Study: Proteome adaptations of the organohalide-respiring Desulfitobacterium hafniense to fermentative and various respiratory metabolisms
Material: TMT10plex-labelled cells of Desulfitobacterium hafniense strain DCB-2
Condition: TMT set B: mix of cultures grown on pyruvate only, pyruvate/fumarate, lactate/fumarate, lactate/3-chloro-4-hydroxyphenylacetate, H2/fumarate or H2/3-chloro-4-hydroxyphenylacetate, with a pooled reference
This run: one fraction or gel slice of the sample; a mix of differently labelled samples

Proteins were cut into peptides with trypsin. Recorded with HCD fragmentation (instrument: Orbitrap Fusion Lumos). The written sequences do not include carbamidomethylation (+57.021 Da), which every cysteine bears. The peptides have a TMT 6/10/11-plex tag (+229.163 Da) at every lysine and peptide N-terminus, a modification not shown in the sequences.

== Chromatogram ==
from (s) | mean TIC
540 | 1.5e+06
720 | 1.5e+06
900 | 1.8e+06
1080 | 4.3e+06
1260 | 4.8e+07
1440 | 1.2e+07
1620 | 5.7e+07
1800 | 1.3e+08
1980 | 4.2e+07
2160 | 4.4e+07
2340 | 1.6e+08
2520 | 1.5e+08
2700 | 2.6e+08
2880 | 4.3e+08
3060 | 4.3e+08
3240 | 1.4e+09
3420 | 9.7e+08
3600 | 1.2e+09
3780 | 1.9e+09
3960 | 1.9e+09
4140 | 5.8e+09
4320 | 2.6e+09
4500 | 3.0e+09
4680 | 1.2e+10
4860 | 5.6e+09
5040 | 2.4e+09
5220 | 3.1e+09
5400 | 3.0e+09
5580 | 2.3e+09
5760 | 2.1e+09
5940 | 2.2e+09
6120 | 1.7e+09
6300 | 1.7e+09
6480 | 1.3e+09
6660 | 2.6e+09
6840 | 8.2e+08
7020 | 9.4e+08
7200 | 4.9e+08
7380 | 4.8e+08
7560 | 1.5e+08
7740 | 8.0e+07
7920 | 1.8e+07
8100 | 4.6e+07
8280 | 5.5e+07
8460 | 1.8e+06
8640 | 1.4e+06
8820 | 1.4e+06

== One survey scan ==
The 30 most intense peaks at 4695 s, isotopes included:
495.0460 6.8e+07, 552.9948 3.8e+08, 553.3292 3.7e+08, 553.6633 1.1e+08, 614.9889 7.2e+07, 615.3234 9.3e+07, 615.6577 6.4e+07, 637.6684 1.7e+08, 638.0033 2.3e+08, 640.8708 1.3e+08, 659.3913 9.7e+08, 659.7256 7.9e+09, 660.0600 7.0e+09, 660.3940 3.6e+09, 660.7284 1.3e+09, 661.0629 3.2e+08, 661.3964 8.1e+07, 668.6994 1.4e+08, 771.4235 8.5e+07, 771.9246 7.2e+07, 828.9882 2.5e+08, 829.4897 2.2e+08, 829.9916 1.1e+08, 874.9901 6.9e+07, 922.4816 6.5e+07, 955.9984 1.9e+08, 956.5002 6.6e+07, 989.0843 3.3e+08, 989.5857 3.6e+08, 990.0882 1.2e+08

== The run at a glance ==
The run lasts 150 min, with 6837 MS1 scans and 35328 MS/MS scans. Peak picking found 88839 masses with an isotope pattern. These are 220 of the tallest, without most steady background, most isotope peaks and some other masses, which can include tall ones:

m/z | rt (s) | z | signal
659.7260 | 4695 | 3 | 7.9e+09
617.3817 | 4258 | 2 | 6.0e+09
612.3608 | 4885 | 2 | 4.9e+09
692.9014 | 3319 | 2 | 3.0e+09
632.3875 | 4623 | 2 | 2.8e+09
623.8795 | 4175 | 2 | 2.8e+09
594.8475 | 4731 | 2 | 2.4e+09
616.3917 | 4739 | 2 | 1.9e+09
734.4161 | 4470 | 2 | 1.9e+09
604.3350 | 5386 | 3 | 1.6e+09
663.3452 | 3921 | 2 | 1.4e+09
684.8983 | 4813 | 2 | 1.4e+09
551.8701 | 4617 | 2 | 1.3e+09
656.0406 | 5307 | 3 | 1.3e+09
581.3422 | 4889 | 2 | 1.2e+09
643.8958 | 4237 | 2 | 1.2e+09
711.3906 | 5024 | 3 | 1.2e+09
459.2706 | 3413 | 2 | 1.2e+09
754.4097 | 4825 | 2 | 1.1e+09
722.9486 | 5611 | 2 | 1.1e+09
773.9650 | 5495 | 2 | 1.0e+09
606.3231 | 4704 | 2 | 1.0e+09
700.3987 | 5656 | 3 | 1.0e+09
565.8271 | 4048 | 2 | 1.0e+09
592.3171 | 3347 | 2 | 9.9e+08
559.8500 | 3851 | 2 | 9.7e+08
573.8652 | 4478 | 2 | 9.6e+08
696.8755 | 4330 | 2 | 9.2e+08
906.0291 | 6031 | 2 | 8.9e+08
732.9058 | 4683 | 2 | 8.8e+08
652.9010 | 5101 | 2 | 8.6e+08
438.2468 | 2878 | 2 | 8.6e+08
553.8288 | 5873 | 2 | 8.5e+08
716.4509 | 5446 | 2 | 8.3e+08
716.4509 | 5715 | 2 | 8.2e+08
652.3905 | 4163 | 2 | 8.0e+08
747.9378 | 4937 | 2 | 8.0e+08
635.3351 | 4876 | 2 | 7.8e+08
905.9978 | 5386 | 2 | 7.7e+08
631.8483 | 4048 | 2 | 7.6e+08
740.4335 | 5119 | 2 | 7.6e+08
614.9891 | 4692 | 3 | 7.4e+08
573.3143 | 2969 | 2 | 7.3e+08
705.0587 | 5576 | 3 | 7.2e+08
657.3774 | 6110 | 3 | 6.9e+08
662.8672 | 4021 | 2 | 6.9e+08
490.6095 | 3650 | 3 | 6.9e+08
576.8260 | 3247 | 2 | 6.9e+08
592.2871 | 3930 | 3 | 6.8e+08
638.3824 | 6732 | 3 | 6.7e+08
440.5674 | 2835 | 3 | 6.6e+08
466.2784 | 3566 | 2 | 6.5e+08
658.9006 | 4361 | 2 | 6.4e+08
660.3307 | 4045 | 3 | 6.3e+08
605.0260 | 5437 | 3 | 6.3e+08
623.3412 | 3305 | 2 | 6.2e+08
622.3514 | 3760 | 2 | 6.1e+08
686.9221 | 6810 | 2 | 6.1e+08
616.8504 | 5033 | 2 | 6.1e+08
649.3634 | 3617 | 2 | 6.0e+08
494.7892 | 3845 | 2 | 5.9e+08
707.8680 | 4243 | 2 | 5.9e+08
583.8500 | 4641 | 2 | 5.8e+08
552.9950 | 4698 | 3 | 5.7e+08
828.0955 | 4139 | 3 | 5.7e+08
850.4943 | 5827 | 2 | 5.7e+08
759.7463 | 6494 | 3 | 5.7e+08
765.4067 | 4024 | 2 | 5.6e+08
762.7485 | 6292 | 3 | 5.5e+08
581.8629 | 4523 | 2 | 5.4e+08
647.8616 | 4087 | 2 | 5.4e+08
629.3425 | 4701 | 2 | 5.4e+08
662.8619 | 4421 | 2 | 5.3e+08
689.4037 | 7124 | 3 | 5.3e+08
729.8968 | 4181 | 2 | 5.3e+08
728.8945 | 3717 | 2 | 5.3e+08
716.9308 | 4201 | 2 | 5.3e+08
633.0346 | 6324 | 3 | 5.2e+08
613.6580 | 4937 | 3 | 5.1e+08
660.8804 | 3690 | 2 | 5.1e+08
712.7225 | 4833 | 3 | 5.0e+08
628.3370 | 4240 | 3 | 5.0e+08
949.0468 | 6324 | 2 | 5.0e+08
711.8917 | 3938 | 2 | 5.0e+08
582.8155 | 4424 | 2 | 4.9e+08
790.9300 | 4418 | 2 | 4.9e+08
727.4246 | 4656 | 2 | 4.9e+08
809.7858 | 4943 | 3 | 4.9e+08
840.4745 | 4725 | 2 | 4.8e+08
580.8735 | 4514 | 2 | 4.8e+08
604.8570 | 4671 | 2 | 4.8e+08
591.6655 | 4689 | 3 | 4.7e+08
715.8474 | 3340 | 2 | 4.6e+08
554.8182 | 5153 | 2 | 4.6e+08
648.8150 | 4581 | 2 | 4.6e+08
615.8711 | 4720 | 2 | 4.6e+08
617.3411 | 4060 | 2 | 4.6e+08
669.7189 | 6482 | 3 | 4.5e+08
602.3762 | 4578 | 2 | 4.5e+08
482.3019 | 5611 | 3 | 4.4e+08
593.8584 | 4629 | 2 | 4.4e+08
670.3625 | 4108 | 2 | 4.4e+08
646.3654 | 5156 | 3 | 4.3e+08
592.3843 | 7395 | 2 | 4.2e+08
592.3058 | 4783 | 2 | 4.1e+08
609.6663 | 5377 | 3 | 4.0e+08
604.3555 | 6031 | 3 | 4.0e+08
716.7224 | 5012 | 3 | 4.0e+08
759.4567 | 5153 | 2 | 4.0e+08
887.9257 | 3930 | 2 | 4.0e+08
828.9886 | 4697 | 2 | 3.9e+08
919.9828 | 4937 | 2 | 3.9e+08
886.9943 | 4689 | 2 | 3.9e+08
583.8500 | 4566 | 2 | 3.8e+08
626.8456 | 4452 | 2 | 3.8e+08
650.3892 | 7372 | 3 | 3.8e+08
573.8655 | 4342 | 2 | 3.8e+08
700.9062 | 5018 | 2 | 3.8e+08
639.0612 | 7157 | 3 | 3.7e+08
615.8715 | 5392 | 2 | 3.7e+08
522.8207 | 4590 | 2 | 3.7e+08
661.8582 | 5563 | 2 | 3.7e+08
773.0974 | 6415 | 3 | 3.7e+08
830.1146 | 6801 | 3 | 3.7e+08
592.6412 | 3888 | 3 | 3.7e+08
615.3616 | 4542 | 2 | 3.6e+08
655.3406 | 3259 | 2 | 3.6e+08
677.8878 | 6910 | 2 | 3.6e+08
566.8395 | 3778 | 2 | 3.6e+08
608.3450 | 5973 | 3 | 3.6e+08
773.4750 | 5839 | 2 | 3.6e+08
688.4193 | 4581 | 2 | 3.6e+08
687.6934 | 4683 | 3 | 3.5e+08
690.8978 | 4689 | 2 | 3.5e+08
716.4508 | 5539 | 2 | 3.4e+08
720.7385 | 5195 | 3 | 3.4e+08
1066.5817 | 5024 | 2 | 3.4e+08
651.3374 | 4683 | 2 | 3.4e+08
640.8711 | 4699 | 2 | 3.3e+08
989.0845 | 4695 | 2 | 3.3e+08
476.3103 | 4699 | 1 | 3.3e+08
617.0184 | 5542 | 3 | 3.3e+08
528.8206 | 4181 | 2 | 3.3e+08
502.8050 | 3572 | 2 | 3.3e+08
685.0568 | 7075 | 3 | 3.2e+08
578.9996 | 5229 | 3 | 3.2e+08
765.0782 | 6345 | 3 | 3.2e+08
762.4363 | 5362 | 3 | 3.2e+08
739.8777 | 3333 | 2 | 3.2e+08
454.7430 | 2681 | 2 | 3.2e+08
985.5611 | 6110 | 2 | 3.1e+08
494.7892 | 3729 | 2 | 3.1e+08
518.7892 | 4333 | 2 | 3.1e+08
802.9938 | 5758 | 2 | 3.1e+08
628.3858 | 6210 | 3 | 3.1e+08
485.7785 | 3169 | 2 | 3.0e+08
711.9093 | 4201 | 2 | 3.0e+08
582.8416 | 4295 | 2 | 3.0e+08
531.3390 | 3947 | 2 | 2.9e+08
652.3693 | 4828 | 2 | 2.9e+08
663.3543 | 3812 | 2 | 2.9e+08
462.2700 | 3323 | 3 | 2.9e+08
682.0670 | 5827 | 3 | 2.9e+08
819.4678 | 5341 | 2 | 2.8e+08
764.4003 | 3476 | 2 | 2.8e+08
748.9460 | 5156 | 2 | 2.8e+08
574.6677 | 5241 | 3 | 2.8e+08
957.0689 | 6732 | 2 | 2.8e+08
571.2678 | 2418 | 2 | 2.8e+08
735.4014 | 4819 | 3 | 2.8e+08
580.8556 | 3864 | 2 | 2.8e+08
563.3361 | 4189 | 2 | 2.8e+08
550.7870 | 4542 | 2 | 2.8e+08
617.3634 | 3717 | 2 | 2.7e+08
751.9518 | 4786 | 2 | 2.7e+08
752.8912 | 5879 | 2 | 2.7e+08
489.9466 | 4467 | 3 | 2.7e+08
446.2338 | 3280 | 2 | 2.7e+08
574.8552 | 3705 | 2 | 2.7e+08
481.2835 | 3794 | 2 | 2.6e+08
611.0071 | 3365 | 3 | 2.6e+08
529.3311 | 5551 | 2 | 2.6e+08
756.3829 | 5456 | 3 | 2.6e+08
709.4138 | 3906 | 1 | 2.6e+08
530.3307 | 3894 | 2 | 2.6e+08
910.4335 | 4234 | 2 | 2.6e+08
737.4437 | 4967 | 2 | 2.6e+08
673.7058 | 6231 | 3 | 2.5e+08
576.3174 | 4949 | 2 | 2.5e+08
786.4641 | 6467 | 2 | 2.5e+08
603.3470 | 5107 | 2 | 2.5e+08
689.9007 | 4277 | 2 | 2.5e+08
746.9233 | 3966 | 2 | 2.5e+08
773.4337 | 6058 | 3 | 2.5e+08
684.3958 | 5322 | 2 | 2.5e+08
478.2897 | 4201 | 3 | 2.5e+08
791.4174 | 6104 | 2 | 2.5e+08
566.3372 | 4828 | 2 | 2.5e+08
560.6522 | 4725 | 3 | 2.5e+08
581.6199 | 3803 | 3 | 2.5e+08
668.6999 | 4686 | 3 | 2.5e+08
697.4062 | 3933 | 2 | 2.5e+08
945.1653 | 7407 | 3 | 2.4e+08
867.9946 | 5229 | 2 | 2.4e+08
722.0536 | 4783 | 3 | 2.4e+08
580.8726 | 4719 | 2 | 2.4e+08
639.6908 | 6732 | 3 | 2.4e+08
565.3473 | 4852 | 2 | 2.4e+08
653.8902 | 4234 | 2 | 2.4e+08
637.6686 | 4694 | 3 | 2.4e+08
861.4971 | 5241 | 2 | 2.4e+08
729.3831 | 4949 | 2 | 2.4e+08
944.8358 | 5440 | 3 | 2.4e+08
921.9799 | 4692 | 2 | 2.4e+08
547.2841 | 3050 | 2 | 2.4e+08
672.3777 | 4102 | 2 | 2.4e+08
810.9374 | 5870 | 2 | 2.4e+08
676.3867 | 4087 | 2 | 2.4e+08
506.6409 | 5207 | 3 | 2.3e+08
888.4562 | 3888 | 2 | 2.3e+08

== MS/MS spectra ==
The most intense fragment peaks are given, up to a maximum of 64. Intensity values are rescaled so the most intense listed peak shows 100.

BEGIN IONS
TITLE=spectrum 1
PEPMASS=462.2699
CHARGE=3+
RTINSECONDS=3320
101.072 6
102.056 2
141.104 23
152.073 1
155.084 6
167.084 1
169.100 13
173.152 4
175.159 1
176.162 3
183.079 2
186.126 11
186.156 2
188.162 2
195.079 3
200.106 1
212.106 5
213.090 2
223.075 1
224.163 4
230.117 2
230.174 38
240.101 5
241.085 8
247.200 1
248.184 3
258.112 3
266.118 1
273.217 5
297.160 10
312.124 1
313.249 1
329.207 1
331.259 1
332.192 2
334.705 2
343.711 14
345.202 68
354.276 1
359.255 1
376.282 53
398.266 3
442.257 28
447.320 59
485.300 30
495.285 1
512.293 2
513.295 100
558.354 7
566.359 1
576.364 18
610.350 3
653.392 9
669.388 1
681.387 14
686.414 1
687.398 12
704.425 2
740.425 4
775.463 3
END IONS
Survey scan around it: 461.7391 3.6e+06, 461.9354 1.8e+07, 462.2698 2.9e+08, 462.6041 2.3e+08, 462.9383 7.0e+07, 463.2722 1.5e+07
Peak labels: 101.07: immonium Q, 102.06: immonium E, 141.10: internal PA-CO, 169.10: internal PA, 200.11: internal AQ, 224.16: y2++, 230.12: internal QE-CO, 230.17: tag ion, 240.10: internal QE-H2O, 258.11: internal QE, 297.16: internal PAQ, 343.71: y4-H2O++, 345.20: b1+, 359.26: y1-NH3+, 376.28: y1+, 442.26: b2+, 447.32: y2+, 485.30: a3+, 495.29: b3-H2O+, 512.29: y8-NH3++, 513.30: b3+, 558.35: y3-H2O+, 576.36: y3+, 610.35: b4+, 653.39: a5+, 681.39: b5+, 686.41: y4-H2O+, 687.40: y4-NH3+, 704.43: y4+, 775.46: y5+
Interpretation: DPAPAQEAK [0.99]

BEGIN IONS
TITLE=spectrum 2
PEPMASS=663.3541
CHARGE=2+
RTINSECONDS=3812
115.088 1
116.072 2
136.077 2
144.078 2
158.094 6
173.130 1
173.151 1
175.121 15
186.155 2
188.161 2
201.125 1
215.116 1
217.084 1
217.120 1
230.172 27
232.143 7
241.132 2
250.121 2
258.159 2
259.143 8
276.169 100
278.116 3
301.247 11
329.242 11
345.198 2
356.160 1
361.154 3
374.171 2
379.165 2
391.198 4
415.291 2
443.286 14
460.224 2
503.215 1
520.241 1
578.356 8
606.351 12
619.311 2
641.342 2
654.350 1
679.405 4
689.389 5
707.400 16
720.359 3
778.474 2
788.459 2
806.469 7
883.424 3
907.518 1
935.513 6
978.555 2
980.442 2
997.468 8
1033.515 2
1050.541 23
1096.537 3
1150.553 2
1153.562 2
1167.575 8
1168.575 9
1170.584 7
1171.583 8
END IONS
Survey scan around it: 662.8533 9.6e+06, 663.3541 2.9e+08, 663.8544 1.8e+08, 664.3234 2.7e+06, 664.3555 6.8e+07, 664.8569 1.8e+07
Peak labels: 136.08: immonium Y, 158.09: y1-NH3+, 173.13: internal TV-CO, 175.12: y1+, 201.13: internal TV, 217.08: internal DT, 230.17: tag ion, 250.12: internal NY-CO, 258.16: y2-H2O+, 259.14: y2-NH3+, 276.17: y2+, 278.12: internal NY, 301.25: a1+, 329.24: b1+, 361.15: internal NYT-H2O, 374.17: y3-NH3+, 379.17: internal NYT, 391.20: y3+, 415.29: a2+, 443.29: b2+, 503.22: y4-NH3+, 520.24: y4+, 578.36: a3+, 606.35: b3+, 619.31: y5+, 654.35: p-H2O++, 679.41: a4+, 689.39: b4-H2O+, 707.40: b4+, 720.36: y6+, 778.47: a5+, 788.46: b5-H2O+, 806.47: b5+, 883.42: y7+, 907.52: a6+, 935.51: b6+, 980.44: y8-NH3+, 997.47: y8+, 1033.52: b7-NH3+, 1050.54: b7+
Interpretation: VNYTVEDTR [0.99]

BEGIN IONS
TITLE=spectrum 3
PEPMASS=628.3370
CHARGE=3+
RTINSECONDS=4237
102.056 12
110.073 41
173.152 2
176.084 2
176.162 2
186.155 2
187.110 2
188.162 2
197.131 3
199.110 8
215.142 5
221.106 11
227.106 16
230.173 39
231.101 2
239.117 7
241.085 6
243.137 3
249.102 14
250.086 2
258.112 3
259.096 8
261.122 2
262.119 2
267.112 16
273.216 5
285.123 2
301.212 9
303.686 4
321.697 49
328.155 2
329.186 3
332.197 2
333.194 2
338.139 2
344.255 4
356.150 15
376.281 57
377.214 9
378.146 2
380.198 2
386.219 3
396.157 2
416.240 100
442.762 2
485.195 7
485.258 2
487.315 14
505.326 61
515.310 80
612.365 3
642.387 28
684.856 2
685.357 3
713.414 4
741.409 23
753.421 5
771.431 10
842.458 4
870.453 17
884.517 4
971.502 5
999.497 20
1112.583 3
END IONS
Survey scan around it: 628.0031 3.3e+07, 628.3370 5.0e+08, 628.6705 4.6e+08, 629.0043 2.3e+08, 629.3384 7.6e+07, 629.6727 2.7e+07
Peak labels: 102.06: immonium E, 110.07: immonium H, 197.13: internal VP, 199.11: internal PE-CO, 215.14: internal EL-CO, 227.11: internal PE, 230.17: tag ion, 231.10: internal EE-CO, 239.12: internal EH-CO, 241.09: internal EE-H2O, 243.14: internal EL, 249.10: internal EH-H2O, 259.10: internal EE, 267.11: internal EH, 273.22: a1+, 301.21: b1+, 321.70: y3++, 338.14: internal PEE-H2O, 356.15: internal PEE, 376.28: y1+, 377.21: y4-H2O++, 378.15: internal EHE-H2O, 380.20: internal LEH, 386.22: y4++, 396.16: internal EHE, 416.24: b2+, 442.76: y5++, 485.20: internal PEEE, 487.32: a3+, 505.33: y2+, 515.31: b3+, 612.37: b4+, 642.39: y3+, 684.86: y9++, 685.36: y9++ iso1, 713.41: a5+, 741.41: b5+, 753.42: y4-H2O+, 771.43: y4+, 842.46: a6+, 870.45: b6+, 884.52: y5+, 971.50: a7+, 999.50: b7+, 1112.58: b8+
Interpretation: ADVPEEELEHEK [0.99]

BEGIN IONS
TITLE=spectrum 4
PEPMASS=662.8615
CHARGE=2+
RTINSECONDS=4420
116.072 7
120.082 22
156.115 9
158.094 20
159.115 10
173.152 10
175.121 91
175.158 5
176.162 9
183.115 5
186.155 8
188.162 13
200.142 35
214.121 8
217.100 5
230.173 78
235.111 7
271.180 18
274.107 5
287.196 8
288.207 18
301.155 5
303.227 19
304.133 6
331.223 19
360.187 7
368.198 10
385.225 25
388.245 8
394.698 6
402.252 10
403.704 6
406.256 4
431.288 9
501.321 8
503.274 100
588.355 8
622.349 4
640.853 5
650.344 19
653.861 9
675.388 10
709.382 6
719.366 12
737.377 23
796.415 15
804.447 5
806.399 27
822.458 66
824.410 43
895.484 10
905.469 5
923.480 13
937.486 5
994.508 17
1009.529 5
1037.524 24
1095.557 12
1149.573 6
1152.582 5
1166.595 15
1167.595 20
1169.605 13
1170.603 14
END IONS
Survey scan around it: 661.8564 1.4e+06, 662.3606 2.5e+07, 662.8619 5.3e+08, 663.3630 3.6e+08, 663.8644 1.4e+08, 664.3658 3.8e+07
Peak labels: 120.08: immonium F, 158.09: y1-NH3+, 175.12: y1+, 214.12: internal VN, 217.10: internal FS-H2O, 230.17: tag ion, 235.11: internal FS, 271.18: y2-NH3+, 288.21: y2+, 301.16: internal SVN, 303.23: a1+, 331.22: b1+, 385.23: y3-NH3+, 388.25: b2+, 402.25: y3+, 501.32: y4+, 503.27: b3+, 588.36: y5+, 622.35: a4+, 650.34: b4+, 653.86: p-H2O++, 675.39: y6+, 709.38: a5+, 719.37: b5-H2O+, 737.38: b5+, 796.42: a6+, 804.45: y7-H2O+, 806.40: b6-H2O+, 822.46: y7+, 824.41: b6+, 895.48: a7+, 905.47: b7-H2O+, 923.48: b7+, 937.49: y8+, 994.51: y9+, 1009.53: a8+, 1037.52: b8+
Interpretation: TGDFSSVNIR [0.99]

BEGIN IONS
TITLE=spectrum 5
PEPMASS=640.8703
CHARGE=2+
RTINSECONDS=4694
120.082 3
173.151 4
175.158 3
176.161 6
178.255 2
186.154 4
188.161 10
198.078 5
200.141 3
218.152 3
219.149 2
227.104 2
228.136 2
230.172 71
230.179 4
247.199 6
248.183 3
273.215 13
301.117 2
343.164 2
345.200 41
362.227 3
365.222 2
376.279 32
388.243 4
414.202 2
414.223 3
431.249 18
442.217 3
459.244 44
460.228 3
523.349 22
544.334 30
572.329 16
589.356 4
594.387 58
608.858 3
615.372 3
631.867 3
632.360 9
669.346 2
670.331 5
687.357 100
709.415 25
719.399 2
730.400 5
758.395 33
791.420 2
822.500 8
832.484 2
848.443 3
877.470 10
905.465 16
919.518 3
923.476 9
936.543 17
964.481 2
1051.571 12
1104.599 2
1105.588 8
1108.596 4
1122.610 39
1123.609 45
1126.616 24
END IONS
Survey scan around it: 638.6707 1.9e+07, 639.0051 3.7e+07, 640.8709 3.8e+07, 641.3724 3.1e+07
Peak labels: 120.08: immonium F, 200.14: internal NI-CO, 228.14: internal NI, 230.17: tag ion, 343.16: internal NID, 345.20: b1+, 376.28: y1+, 414.20: internal NIDA, 431.25: a2+, 442.22: b2-NH3+, 459.24: b2+, 523.35: y2+, 544.33: a3+, 572.33: b3+, 594.39: y3+, 631.87: p-H2O++, 632.36: p-NH3++, 669.35: b4-H2O+, 670.33: b4-NH3+, 687.36: b4+, 709.42: y4+, 730.40: a5+, 758.40: b5+, 822.50: y5+, 877.47: a6+, 905.47: b6+, 919.52: y6-NH3+, 936.54: y6+
Interpretation: DNIDAFK [0.99]

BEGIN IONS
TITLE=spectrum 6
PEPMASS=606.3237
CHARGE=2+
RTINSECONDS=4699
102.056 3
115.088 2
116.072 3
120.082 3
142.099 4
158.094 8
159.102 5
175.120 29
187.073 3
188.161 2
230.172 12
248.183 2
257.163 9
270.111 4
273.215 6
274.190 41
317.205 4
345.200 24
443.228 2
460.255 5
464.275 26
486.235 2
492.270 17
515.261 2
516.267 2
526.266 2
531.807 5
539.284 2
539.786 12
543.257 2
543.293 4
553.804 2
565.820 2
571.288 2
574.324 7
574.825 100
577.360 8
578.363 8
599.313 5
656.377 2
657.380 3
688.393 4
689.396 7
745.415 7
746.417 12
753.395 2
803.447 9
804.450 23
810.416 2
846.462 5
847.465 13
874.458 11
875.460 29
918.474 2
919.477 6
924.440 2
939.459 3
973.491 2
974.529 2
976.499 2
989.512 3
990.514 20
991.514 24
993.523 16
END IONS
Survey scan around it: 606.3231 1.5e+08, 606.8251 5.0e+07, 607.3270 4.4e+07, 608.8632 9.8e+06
Peak labels: 102.06: immonium E, 120.08: immonium F, 158.09: y1-NH3+, 175.12: y1+, 230.17: tag ion, 257.16: y2-NH3+, 274.19: y2+, 317.21: a1+, 345.20: b1+, 443.23: y4-NH3+, 460.26: y4+, 464.28: a2+, 492.27: b2+, 543.29: y5-CH4SO+, 574.32: p-CH4SO++, 577.36: a3+, 656.38: y6-CH4SO+, 688.39: b4-CH4SO+, 745.42: b5-CH4SO+, 803.45: y7-CH4SO+, 874.46: b6-CH4SO+
Interpretation: DFLM(ox)GEVR [0.99]

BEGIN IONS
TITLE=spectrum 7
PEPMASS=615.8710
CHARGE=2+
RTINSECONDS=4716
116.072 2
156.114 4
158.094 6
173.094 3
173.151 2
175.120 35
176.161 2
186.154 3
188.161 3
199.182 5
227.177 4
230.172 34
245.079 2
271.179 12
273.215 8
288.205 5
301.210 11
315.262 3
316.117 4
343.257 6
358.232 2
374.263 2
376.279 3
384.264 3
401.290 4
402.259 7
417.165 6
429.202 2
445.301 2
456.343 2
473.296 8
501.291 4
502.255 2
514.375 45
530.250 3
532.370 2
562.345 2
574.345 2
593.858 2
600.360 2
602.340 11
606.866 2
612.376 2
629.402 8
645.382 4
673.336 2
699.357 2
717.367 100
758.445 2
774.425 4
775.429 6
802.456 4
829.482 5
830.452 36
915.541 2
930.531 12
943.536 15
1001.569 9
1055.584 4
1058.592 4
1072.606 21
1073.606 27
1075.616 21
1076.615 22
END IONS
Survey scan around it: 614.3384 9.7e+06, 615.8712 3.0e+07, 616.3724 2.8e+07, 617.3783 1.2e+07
Peak labels: 158.09: y1-NH3+, 173.09: internal TA, 175.12: y1+, 199.18: internal II-CO, 227.18: internal II, 230.17: tag ion, 245.08: internal ED, 271.18: y2-NH3+, 273.22: a1+, 288.21: y2+, 301.21: b1+, 316.12: internal AED, 374.26: a2+, 384.26: y3-NH3+, 401.29: y3+, 402.26: b2+, 417.17: internal TAED, 429.20: internal AEDI, 445.30: a3+, 473.30: b3+, 514.38: y4+, 574.35: a4+, 602.34: b4+, 606.87: p-H2O++, 612.38: y5-NH3+, 629.40: y5+, 699.36: b5-H2O+, 717.37: b5+, 758.45: y6+, 802.46: a6+, 829.48: y7+, 830.45: b6+, 915.54: a7+, 930.53: y8+, 943.54: b7+
Interpretation: ATAEDIIIR [0.99]

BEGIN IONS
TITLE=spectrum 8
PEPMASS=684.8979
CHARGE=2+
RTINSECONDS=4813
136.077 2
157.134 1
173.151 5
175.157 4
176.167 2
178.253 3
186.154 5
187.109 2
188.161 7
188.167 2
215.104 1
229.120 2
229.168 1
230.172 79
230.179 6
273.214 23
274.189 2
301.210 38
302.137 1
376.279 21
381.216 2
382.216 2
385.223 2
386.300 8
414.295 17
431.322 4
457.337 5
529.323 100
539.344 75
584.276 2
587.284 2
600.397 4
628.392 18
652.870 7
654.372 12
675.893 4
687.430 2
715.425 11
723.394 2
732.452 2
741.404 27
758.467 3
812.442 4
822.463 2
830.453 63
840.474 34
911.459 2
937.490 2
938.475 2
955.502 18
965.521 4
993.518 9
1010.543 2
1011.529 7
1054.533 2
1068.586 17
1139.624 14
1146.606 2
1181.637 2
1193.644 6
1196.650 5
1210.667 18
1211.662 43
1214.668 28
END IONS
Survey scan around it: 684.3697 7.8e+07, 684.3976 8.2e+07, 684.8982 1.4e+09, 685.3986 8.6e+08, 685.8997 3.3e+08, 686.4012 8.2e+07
Peak labels: 136.08: immonium Y, 187.11: internal VS, 215.10: internal DV, 229.12: internal LD, 230.17: tag ion, 273.21: a1+, 301.21: b1+, 302.14: internal DVS, 376.28: y1+, 386.30: a2+, 414.30: b2+, 529.32: b3+, 539.34: y2+, 600.40: a4+, 628.39: b4+, 654.37: y3+, 675.89: p-H2O++, 687.43: a5+, 715.43: b5+, 723.39: y4-H2O+, 741.40: y4+, 812.44: b6-H2O+, 822.46: y5-H2O+, 830.45: b6+, 840.47: y5+, 937.49: y6-H2O+, 938.48: y6-NH3+, 955.50: y6+, 965.52: a7+, 993.52: b7+, 1068.59: y7+
Interpretation: ALDVSDYK [0.99]

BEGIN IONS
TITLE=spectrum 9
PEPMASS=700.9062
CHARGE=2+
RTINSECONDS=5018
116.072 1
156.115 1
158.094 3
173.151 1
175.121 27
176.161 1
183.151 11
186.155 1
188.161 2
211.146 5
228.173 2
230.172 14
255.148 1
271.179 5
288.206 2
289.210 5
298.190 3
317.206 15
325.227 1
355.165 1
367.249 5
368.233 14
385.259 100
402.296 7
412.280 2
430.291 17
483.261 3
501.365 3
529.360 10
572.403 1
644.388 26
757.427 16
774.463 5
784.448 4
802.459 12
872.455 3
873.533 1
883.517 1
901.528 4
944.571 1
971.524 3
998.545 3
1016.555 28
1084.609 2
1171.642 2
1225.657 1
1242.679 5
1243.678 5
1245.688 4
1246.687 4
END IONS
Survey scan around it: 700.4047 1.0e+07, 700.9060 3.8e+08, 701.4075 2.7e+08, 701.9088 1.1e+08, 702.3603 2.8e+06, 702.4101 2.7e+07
Peak labels: 158.09: y1-NH3+, 175.12: y1+, 183.15: internal PI-CO, 211.15: internal PI, 230.17: tag ion, 271.18: y2-NH3+, 288.21: y2+, 289.21: a1+, 317.21: b1+, 367.25: y3-H2O+, 368.23: y3-NH3+, 385.26: y3+, 402.30: a2+, 412.28: b2-H2O+, 430.29: b2+, 483.26: y4-NH3+, 501.37: a3+, 529.36: b3+, 644.39: b4+, 757.43: y7+, 774.46: a6+, 784.45: b6-H2O+, 802.46: b6+, 872.46: y8+, 873.53: a7+, 883.52: b7-H2O+, 901.53: b7+, 971.52: y9+, 998.55: b8-H2O+, 1016.56: b8+, 1084.61: y10+
Interpretation: SLVDGTVDPIR [0.99]

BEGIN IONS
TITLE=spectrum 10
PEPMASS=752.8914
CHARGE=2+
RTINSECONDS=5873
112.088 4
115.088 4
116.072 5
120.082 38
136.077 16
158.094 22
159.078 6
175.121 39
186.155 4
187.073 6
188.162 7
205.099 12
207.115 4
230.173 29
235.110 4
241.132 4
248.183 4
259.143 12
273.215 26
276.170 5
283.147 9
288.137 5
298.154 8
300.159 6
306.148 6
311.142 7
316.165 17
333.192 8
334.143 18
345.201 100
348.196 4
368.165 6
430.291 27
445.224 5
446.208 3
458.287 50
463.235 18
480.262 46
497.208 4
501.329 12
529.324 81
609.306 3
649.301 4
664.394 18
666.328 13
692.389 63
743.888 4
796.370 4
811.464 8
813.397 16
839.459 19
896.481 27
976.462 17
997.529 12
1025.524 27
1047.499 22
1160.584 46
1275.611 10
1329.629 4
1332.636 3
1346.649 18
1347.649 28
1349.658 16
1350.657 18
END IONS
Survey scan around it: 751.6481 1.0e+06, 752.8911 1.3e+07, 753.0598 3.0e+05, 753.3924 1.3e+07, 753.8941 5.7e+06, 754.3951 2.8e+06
Peak labels: 112.09: immonium R-NH3, 120.08: immonium F, 136.08: immonium Y, 158.09: y1-NH3+, 159.08: internal GT, 175.12: y1+, 187.07: internal GE, 205.10: internal FG, 207.12: internal AY-CO, 230.17: tag ion, 235.11: internal AY, 259.14: y2-NH3+, 276.17: y2+, 283.15: internal YF-CO, 288.14: internal FGT-H2O, 306.15: internal FGT, 311.14: internal YF, 316.17: y3-NH3+, 333.19: y3+, 334.14: internal FGE, 345.20: b1+, 348.20: internal LAY, 368.17: internal YFG, 430.29: a2+, 458.29: b2+, 463.24: y4-NH3+, 480.26: y4+, 497.21: internal YFGE, 501.33: a3+, 529.32: b3+, 609.31: y5+, 649.30: y6-NH3+, 664.39: a4+, 666.33: y6+, 692.39: b4+, 743.89: p-H2O++, 796.37: y7-NH3+, 811.46: a5+, 813.40: y7+, 839.46: b5+, 896.48: b6+, 976.46: y8+, 997.53: a7+, 1025.52: b7+, 1047.50: y9+, 1160.58: y10+
Interpretation: DLAYFGEFGTR [0.99]

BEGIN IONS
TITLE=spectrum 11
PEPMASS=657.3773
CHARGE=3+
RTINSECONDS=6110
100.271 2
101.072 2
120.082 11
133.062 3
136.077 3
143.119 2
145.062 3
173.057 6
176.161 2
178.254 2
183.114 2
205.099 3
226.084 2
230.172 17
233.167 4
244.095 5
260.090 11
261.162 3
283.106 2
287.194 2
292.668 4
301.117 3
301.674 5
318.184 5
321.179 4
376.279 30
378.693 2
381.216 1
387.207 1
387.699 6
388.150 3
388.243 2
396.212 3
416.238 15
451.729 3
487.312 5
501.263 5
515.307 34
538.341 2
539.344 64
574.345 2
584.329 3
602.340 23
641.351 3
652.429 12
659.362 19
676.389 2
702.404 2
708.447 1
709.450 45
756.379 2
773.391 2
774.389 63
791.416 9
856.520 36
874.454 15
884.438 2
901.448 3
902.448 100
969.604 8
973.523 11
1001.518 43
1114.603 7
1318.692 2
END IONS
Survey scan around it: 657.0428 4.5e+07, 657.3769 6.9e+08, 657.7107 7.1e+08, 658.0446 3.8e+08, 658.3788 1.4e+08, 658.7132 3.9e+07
Peak labels: 101.07: immonium Q, 120.08: immonium F, 136.08: immonium Y, 145.06: internal SG, 173.06: internal GD, 205.10: internal FG, 230.17: tag ion, 233.17: internal IF-CO, 244.10: internal DQ, 260.09: internal SGD, 261.16: internal IF, 287.19: b1+, 301.12: internal GDQ, 318.18: internal IFG, 376.28: y1+, 388.15: internal SGDQ, 388.24: a2+, 416.24: b2+, 487.31: a3+, 515.31: b3+, 539.34: y2+, 574.35: a4+, 584.33: b4-H2O+, 602.34: b4+, 641.35: b5-H2O+, 652.43: y3+, 659.36: b5+, 676.39: y10-NH3++, 709.45: y4+, 756.38: b6-H2O+, 774.39: b6+, 856.52: y5+, 874.45: a7+, 884.44: b7-H2O+, 902.45: b7+, 969.60: y6+, 973.52: a8+, 1001.52: b8+, 1114.60: b9+, 1318.69: b11+
Interpretation: GEVSGDQVIFGIYK [0.99]

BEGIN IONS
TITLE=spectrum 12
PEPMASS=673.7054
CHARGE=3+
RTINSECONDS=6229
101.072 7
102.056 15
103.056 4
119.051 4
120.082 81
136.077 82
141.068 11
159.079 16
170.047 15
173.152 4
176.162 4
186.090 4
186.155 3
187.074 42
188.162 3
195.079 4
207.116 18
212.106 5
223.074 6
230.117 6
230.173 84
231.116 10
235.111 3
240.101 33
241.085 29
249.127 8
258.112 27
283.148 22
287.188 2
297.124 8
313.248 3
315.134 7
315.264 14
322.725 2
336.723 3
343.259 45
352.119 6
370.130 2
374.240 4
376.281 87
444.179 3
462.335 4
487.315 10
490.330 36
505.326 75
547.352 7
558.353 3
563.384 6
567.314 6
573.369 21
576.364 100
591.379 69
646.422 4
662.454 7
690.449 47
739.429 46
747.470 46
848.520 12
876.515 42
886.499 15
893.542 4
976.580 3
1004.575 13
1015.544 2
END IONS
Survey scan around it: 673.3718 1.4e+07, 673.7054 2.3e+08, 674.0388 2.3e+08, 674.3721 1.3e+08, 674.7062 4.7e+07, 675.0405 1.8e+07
Peak labels: 101.07: immonium Q, 102.06: immonium E, 120.08: immonium F, 136.08: immonium Y, 159.08: internal GE-CO, 187.07: internal GE, 207.12: internal YA-CO, 230.12: internal EQ-CO, 230.17: tag ion, 231.12: internal FT-H2O, 235.11: internal YA, 240.10: internal EQ-H2O, 249.13: internal FT, 258.11: internal EQ, 297.12: internal GEQ-H2O, 315.13: internal GEQ, 315.26: a1+, 343.26: b1+, 376.28: y1+, 444.18: internal GEQE, 462.34: a2+, 487.32: y2-H2O+, 490.33: b2+, 505.33: y2+, 558.35: y3-H2O+, 563.38: a3+, 573.37: b3-H2O+, 576.36: y3+, 591.38: b3+, 662.45: a4+, 690.45: b4+, 739.43: y4+, 747.47: b5+, 848.52: a6+, 876.52: b6+, 886.50: y5+, 976.58: a7+, 1004.58: b7+, 1015.54: y6+
Interpretation: IFTVGEQEFYAEK [0.99]

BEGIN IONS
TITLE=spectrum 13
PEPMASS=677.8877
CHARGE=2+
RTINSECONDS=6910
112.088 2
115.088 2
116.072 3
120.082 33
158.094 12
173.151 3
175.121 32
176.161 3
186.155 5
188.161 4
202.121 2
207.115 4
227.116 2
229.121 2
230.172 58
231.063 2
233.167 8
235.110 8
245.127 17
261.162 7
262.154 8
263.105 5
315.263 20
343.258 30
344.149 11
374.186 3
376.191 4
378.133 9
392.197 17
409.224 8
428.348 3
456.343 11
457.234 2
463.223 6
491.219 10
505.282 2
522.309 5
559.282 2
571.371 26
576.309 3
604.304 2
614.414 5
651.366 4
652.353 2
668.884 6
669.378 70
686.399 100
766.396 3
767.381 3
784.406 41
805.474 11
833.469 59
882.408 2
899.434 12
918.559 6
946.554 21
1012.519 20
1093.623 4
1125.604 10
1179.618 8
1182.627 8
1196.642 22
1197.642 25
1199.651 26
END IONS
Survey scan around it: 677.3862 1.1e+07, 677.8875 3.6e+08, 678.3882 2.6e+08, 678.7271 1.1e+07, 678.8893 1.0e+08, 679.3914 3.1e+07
Peak labels: 112.09: immonium R-NH3, 120.08: immonium F, 158.09: y1-NH3+, 175.12: y1+, 207.12: internal FS-CO, 229.12: internal ID, 230.17: tag ion, 231.06: internal DD, 233.17: internal FI-CO, 235.11: internal FS, 245.13: y2-NH3+, 261.16: internal FI, 262.15: y2+, 263.11: internal DF, 315.26: a1+, 343.26: b1+, 344.15: internal IDD, 376.19: internal DFI, 378.13: internal DDF, 392.20: y3-NH3+, 409.22: y3+, 428.35: a2+, 456.34: b2+, 491.22: internal IDDF, 505.28: y4-NH3+, 522.31: y4+, 571.37: b3+, 651.37: y5-H2O+, 652.35: y5-NH3+, 668.88: p-H2O++, 669.38: y5+, 686.40: b4+, 766.40: y6-H2O+, 767.38: y6-NH3+, 784.41: y6+, 805.47: a5+, 833.47: b5+, 882.41: y7-NH3+, 899.43: y7+, 918.56: a6+, 946.55: b6+, 1012.52: y8+, 1093.62: b7+
Interpretation: LIDDFIFSR [0.99]

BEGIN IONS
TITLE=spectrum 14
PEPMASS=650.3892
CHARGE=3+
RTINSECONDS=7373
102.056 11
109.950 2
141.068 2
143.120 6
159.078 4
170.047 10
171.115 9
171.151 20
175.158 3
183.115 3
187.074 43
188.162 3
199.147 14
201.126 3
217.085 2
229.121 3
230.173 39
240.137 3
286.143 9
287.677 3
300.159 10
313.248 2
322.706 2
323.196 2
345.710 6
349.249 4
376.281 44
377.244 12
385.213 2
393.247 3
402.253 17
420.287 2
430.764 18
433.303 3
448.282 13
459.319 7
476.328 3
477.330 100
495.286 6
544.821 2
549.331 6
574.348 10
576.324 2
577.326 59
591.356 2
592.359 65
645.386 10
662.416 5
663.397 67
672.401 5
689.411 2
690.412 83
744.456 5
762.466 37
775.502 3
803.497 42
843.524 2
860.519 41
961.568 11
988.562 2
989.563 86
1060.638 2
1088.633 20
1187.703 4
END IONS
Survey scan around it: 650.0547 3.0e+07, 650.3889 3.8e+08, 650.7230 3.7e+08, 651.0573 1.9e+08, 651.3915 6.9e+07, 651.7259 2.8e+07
Peak labels: 102.06: immonium E, 143.12: internal LG-CO, 159.08: internal GE-CO, 171.12: internal LG, 171.15: internal VV-CO, 187.07: internal GE, 199.15: internal VV, 201.13: internal EV-CO, 217.09: internal DT, 229.12: internal EV, 230.17: tag ion, 286.14: internal GEV, 287.68: y3-H2O++, 300.16: internal LGE, 323.20: y4-H2O++, 349.25: a1+, 376.28: y1+, 377.24: b1+, 385.21: internal GEVV, 420.29: a2+, 448.28: b2+, 459.32: y2-H2O+, 477.33: y2+, 549.33: a3+, 574.35: y3-H2O+, 577.33: b3+, 592.36: y3+, 645.39: y4-H2O+, 662.42: a4+, 663.40: y4+, 672.40: b4-H2O+, 690.41: b4+, 744.46: y5-H2O+, 762.47: y5+, 775.50: a5+, 803.50: b5+, 843.52: y6-H2O+, 860.52: b6+, 961.57: a7+, 989.56: b7+, 1060.64: a8+, 1088.63: b8+, 1187.70: b9+
Interpretation: FAELLGEVVVADTK [0.99]

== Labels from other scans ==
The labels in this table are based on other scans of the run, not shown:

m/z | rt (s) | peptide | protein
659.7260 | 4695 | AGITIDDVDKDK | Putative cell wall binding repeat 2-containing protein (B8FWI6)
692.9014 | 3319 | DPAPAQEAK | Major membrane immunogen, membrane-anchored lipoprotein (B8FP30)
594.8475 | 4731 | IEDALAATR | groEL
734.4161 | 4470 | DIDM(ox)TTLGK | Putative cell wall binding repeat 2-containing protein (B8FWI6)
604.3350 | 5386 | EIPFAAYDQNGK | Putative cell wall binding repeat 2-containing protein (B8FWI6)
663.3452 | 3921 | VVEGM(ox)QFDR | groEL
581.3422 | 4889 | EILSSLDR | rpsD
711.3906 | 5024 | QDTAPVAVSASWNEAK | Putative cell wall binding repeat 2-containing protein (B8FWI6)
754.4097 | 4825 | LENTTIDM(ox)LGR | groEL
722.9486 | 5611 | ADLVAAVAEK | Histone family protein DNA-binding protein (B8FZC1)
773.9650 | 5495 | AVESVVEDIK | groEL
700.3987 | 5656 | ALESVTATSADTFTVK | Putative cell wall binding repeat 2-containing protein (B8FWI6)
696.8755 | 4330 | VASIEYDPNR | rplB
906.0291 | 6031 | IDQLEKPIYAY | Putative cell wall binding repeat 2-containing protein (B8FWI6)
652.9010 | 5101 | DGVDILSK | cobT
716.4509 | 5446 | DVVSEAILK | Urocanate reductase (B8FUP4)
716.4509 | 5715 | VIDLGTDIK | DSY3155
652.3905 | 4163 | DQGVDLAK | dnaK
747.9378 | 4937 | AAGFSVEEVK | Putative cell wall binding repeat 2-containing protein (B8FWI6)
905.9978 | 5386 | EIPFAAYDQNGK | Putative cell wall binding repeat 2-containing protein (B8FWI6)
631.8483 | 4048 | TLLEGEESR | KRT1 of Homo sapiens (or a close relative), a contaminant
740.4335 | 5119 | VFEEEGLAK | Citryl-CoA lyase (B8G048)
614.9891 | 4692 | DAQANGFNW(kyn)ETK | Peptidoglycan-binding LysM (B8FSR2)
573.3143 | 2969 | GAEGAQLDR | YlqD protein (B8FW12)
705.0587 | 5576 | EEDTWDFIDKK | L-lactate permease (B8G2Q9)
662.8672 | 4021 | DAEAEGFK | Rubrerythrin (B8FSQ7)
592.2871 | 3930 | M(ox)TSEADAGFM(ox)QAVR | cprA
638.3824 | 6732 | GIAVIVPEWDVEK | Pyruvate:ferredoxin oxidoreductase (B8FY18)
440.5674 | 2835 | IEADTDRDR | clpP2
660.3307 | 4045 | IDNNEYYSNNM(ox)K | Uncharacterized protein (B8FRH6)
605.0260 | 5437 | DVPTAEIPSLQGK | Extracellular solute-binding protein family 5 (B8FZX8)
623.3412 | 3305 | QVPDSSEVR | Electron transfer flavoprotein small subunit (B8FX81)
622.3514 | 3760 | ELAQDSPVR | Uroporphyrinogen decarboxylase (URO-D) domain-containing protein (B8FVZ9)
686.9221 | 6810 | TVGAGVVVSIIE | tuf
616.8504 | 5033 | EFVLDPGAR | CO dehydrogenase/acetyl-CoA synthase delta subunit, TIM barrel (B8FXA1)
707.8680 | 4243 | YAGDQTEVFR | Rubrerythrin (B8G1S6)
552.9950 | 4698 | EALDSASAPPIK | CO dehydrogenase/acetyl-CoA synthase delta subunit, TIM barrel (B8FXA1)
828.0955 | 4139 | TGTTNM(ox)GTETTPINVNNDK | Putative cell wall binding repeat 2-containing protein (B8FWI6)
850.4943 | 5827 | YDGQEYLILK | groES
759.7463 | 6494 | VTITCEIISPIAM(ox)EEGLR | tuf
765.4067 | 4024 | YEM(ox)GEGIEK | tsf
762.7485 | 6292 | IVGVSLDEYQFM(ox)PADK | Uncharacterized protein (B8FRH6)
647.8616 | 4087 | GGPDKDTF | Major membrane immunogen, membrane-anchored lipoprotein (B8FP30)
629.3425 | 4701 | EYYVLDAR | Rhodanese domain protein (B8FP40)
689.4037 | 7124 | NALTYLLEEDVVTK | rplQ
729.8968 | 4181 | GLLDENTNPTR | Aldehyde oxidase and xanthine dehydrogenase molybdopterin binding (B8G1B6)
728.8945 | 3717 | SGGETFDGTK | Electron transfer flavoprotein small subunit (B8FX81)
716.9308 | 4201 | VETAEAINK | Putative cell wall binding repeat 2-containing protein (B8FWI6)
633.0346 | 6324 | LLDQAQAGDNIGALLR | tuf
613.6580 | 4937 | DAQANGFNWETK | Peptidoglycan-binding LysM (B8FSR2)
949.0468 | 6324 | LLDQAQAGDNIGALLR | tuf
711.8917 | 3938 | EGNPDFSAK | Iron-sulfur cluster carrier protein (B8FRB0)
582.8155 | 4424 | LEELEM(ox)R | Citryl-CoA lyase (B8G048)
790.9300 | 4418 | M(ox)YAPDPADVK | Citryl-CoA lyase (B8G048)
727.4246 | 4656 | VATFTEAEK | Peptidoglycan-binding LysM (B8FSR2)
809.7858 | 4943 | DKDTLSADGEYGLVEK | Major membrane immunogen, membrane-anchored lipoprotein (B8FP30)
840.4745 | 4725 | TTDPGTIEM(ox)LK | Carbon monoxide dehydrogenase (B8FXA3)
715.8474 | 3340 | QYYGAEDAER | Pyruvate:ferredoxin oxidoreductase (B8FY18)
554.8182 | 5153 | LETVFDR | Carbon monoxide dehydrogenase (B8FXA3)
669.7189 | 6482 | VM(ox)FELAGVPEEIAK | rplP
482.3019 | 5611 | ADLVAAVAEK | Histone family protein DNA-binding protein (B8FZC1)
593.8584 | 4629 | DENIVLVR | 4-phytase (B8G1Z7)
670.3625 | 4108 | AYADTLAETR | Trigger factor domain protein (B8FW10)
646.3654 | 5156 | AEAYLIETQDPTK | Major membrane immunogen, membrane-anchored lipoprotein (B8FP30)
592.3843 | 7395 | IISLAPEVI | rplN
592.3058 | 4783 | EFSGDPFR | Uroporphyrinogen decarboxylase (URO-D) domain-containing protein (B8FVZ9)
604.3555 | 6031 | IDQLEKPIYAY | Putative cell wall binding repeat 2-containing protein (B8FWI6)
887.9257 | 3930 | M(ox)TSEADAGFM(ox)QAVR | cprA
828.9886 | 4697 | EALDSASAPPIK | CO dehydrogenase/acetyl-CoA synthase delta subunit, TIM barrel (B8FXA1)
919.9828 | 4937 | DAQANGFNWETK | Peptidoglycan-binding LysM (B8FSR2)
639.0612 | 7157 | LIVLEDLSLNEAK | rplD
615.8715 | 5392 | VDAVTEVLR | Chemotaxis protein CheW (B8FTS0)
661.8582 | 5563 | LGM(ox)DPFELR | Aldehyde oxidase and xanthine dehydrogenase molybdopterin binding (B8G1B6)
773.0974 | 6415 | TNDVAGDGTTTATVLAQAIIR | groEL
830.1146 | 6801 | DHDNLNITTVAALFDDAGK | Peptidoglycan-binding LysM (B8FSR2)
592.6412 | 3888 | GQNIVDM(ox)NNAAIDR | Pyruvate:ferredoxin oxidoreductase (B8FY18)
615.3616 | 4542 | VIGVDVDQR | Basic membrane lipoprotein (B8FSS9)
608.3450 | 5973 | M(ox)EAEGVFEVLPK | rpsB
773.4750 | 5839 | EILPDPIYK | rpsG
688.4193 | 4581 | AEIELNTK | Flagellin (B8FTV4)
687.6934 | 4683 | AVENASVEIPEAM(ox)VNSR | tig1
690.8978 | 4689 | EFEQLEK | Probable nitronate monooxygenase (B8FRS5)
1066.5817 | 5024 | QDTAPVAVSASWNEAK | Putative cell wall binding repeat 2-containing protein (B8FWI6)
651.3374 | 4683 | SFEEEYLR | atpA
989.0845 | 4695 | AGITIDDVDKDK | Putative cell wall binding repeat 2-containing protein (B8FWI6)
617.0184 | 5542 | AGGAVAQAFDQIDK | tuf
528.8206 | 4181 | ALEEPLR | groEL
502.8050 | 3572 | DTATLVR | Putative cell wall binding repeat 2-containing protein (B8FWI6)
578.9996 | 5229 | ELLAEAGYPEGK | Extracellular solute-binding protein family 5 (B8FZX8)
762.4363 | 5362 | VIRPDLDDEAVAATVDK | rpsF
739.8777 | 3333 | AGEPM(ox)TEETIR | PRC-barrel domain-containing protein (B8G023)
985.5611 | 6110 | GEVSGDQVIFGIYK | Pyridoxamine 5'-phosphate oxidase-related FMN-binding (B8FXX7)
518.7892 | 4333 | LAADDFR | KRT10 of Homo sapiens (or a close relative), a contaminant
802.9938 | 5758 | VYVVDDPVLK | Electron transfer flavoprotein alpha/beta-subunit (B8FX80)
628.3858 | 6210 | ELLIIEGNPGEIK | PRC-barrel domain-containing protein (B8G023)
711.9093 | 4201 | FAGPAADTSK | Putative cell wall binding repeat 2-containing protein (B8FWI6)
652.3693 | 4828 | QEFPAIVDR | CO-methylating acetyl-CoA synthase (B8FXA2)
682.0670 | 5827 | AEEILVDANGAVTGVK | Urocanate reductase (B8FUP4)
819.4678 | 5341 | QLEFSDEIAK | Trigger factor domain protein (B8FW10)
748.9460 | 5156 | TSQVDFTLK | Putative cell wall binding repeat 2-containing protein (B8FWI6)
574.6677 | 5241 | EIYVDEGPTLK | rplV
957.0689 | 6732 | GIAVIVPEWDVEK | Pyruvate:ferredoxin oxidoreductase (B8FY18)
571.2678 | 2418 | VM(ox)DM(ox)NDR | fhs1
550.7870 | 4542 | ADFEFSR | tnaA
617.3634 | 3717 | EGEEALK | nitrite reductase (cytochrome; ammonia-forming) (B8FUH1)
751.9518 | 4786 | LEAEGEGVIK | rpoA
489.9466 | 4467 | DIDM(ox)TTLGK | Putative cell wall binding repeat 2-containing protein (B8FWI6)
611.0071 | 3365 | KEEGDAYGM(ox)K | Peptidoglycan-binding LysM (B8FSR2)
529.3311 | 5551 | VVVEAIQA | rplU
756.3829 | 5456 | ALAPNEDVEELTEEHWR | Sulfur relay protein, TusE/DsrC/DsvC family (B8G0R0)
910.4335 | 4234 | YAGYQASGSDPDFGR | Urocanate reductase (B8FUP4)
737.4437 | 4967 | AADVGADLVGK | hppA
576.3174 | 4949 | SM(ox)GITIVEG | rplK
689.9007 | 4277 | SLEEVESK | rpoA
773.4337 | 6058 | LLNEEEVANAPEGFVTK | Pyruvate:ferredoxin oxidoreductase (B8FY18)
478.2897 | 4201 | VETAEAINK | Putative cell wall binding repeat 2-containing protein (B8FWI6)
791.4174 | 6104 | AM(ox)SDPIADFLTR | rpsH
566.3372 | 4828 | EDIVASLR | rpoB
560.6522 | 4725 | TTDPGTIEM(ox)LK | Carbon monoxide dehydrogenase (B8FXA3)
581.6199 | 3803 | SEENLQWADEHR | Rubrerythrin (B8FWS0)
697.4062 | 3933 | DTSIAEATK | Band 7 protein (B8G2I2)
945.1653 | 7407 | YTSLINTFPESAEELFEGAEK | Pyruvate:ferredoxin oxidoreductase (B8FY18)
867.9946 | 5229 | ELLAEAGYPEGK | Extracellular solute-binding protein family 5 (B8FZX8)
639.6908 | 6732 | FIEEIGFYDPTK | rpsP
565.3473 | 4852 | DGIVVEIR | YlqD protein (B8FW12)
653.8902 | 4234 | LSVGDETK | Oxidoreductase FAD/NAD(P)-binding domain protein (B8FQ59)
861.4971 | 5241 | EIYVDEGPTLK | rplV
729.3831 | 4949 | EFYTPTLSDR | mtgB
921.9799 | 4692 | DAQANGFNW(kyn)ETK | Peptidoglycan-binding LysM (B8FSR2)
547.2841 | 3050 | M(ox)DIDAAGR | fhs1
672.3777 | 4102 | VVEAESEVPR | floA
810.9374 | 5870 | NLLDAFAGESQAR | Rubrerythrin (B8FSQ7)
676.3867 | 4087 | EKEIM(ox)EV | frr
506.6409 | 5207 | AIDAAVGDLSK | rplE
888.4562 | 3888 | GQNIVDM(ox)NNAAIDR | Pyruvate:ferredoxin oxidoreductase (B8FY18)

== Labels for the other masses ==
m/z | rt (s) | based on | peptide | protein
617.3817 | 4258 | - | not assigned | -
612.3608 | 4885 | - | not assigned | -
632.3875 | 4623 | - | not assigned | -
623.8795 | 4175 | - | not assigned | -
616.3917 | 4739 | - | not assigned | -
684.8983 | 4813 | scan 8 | ALDVSDYK | Flagellin (B8FTV4)
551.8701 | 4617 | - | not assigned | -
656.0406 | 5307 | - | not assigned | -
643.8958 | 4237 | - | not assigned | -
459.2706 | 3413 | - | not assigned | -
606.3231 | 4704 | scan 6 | DFLM(ox)GEVR | Pyruvate:ferredoxin oxidoreductase (B8FY18)
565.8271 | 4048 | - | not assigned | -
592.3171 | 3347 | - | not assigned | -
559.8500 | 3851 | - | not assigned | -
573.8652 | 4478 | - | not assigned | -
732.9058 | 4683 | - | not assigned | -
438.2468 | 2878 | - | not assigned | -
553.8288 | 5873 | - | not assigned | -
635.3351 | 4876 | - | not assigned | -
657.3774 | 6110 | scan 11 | GEVSGDQVIFGIYK | Pyridoxamine 5'-phosphate oxidase-related FMN-binding (B8FXX7)
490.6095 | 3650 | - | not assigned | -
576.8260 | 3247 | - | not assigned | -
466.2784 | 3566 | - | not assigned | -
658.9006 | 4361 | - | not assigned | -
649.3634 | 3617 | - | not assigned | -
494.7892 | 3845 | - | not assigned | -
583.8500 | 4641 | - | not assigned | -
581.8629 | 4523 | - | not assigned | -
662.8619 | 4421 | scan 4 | TGDFSSVNIR | Putative cell wall binding repeat 2-containing protein (B8FWI6)
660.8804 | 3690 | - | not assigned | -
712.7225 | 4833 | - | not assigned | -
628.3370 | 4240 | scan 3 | ADVPEEELEHEK | tsf
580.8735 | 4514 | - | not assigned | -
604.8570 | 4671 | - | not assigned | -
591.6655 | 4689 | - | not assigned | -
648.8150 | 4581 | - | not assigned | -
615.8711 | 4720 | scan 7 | ATAEDIIIR | rpoB
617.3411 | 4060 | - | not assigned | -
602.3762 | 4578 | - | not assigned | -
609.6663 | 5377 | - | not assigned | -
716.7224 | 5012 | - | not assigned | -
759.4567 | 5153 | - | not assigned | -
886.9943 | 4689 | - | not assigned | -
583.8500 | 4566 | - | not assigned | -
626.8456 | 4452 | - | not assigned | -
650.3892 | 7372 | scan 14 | FAELLGEVVVADTK | Rubrerythrin (B8FWS0)
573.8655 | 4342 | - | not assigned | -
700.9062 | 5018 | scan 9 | SLVDGTVDPIR | Basic membrane lipoprotein (B8FSS9)
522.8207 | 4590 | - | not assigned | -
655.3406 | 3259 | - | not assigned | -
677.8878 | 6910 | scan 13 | LIDDFIFSR | Sulfite reductase, dissimilatory-type beta subunit (B8G0Q2)
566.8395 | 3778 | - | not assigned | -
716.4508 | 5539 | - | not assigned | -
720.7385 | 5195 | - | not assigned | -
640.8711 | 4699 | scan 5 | DNIDAFK | Dinitrogenase iron-molybdenum cofactor biosynthesis protein (B8FRA7)
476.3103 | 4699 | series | likely an ethoxylated polymer, in a series 44.026 Da apart in neutral mass | -
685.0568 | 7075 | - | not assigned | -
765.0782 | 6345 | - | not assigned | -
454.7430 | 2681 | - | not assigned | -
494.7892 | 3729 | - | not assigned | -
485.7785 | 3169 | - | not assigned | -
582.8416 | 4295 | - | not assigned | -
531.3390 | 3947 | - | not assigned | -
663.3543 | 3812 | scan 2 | VNYTVEDTR | rpoA
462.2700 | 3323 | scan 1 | DPAPAQEAK | Major membrane immunogen, membrane-anchored lipoprotein (B8FP30)
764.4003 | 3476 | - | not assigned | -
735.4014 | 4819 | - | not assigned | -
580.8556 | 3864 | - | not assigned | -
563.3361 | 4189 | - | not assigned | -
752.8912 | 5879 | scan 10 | DLAYFGEFGTR | rex
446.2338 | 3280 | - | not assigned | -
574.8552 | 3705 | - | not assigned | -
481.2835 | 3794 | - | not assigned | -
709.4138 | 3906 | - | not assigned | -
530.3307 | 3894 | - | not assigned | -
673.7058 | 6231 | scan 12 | IFTVGEQEFYAEK | Uncharacterized protein (B8FYZ6)
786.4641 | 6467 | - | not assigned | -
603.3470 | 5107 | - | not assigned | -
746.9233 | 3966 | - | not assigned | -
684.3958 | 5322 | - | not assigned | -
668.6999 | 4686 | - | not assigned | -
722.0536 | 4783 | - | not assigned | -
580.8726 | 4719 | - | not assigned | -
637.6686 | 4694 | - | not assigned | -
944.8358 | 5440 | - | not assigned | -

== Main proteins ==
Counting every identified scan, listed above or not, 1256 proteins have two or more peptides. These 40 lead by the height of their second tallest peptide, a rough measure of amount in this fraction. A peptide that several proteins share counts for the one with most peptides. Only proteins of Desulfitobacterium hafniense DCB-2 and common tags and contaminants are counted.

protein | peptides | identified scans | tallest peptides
Putative cell wall binding repeat 2-containing protein (Dhaf_4483, B8FWI6) | 110 | 280 | 7.9e+09 1.6e+09 1.2e+09
Chaperonin GroEL (groEL, B8FNT7) | 35 | 69 | 2.4e+09 1.4e+09 1.1e+09
Uncharacterized protein (Dhaf_3720, B8FRH6) | 18 | 64 | 1.6e+09 6.3e+08 5.5e+08
Elongation factor Tu (tuf, B8G1W4) | 25 | 59 | 6.1e+08 5.7e+08 5.2e+08
Major membrane immunogen, membrane-anchored lipoprotein (Dhaf_1503, B8FP30) | 27 | 66 | 3.0e+09 5.4e+08 4.9e+08
Electron transfer flavoprotein small subunit (Dhaf_2776, B8FX81) | 15 | 32 | 6.2e+08 5.3e+08 1.3e+08
Elongation factor Ts (tsf, B8FRG4) | 11 | 22 | 5.6e+08 5.0e+08 1.1e+08
Peptidoglycan-binding LysM (Dhaf_2242, B8FSR2) | 25 | 85 | 7.4e+08 4.9e+08 3.7e+08
Citryl-CoA lyase (Dhaf_3086, B8G048) | 12 | 26 | 7.6e+08 4.9e+08 4.9e+08
Pyruvate:ferredoxin oxidoreductase (Dhaf_0054, B8FY18) | 62 | 110 | 1.0e+09 4.6e+08 3.7e+08
Carbon monoxide dehydrogenase (Dhaf_2798, B8FXA3) | 31 | 51 | 4.8e+08 4.6e+08 1.1e+08
Uroporphyrinogen decarboxylase (URO-D) domain-containing protein (Dhaf_0721, B8FVZ9) | 14 | 23 | 6.1e+08 4.1e+08 3.9e+07
CO dehydrogenase/acetyl-CoA synthase delta subunit, TIM barrel (Dhaf_2796, B8FXA1) | 17 | 24 | 6.1e+08 3.9e+08 2.3e+08
Aldehyde oxidase and xanthine dehydrogenase molybdopterin binding (Dhaf_3146, B8G1B6) | 34 | 63 | 5.3e+08 3.7e+08 2.3e+08
Flagellin (Dhaf_4189, B8FTV4) | 25 | 48 | 1.4e+09 3.6e+08 1.4e+08
Basic membrane lipoprotein (Dhaf_2259, B8FSS9) | 25 | 39 | 3.8e+08 3.6e+08 5.7e+07
Extracellular solute-binding protein family 5 (Dhaf_3016, B8FZX8) | 17 | 36 | 6.3e+08 3.2e+08 2.1e+08
PRC-barrel domain-containing protein (Dhaf_3061, B8G023) | 8 | 13 | 3.2e+08 3.1e+08 4.3e+06
Urocanate reductase (Dhaf_4309, B8FUP4) | 34 | 74 | 8.3e+08 2.9e+08 2.6e+08
Trigger factor domain protein (Dhaf_0732, B8FW10) | 11 | 20 | 4.4e+08 2.8e+08 1.6e+08
DNA-directed RNA polymerase subunit alpha (rpoA, B8G1Z4) | 17 | 31 | 2.9e+08 2.7e+08 2.5e+08
DNA-directed RNA polymerase subunit beta (rpoB, B8G1V8) | 35 | 48 | 4.6e+08 2.5e+08 1.4e+08
Rubrerythrin (Dhaf_4567, B8FWS0) | 7 | 20 | 3.8e+08 2.5e+08 9.2e+07
Formate--tetrahydrofolate ligase 1 (fhs1, Q251P8) | 19 | 28 | 2.8e+08 2.4e+08 1.6e+08
Rubrerythrin (Dhaf_2235, B8FSQ7) | 11 | 21 | 6.9e+08 2.4e+08 2.2e+08
YlqD protein (Dhaf_0734, B8FW12) | 6 | 8 | 7.3e+08 2.4e+08 4.4e+07
3-chloro-4-hydroxyphenylacetate reductive dehalogenase (cprA, P81594) | 20 | 55 | 6.8e+08 2.3e+08 1.3e+08
Pyridoxamine 5'-phosphate oxidase-related FMN-binding (Dhaf_0013, B8FXX7) | 10 | 23 | 6.9e+08 2.3e+08 1.8e+08
Iron-sulfur cluster carrier protein (Dhaf_1985, B8FRB0) | 17 | 25 | 5.0e+08 2.2e+08 1.2e+08
Elongation factor G (Dhaf_2972, B8FYS2) | 23 | 37 | 2.0e+08 2.0e+08 7.3e+07
Glycine betaine methyltransferase (mtgB, Q24SP7) | 11 | 21 | 2.4e+08 2.0e+08 2.4e+07
Hydrogen:quinone oxidoreductase (Dhaf_2742, B8FWF6) | 23 | 46 | 2.1e+08 1.9e+08 1.8e+08
Iron-containing alcohol dehydrogenase (Dhaf_0514, B8FUT5) | 15 | 22 | 1.9e+08 1.9e+08 7.2e+07
Rhodanese domain protein (Dhaf_1513, B8FP40) | 11 | 13 | 5.4e+08 1.9e+08 9.7e+07
Keratin, type II cytoskeletal 1 (KRT1, P04264, Homo sapiens), a common contaminant | 23 | 43 | 7.6e+08 1.8e+08 1.5e+08
Oxidoreductase FAD/NAD(P)-binding domain protein (Dhaf_3502, B8FQ59) | 12 | 18 | 2.4e+08 1.8e+08 4.7e+07
Elongation factor G (fusA, B8G1W3) | 27 | 50 | 1.9e+08 1.7e+08 1.4e+08
4-hydroxy-3-methylbut-2-enyl diphosphate reductase (ispH, B8G2Q3) | 21 | 29 | 2.1e+08 1.7e+08 3.7e+07
Extracellular ligand-binding receptor (Dhaf_4926, B8G0I4) | 20 | 27 | 3.5e+08 1.7e+08 2.1e+07
ATP synthase subunit beta (atpD, B8FZ34) | 19 | 27 | 1.9e+08 1.7e+08 4.0e+07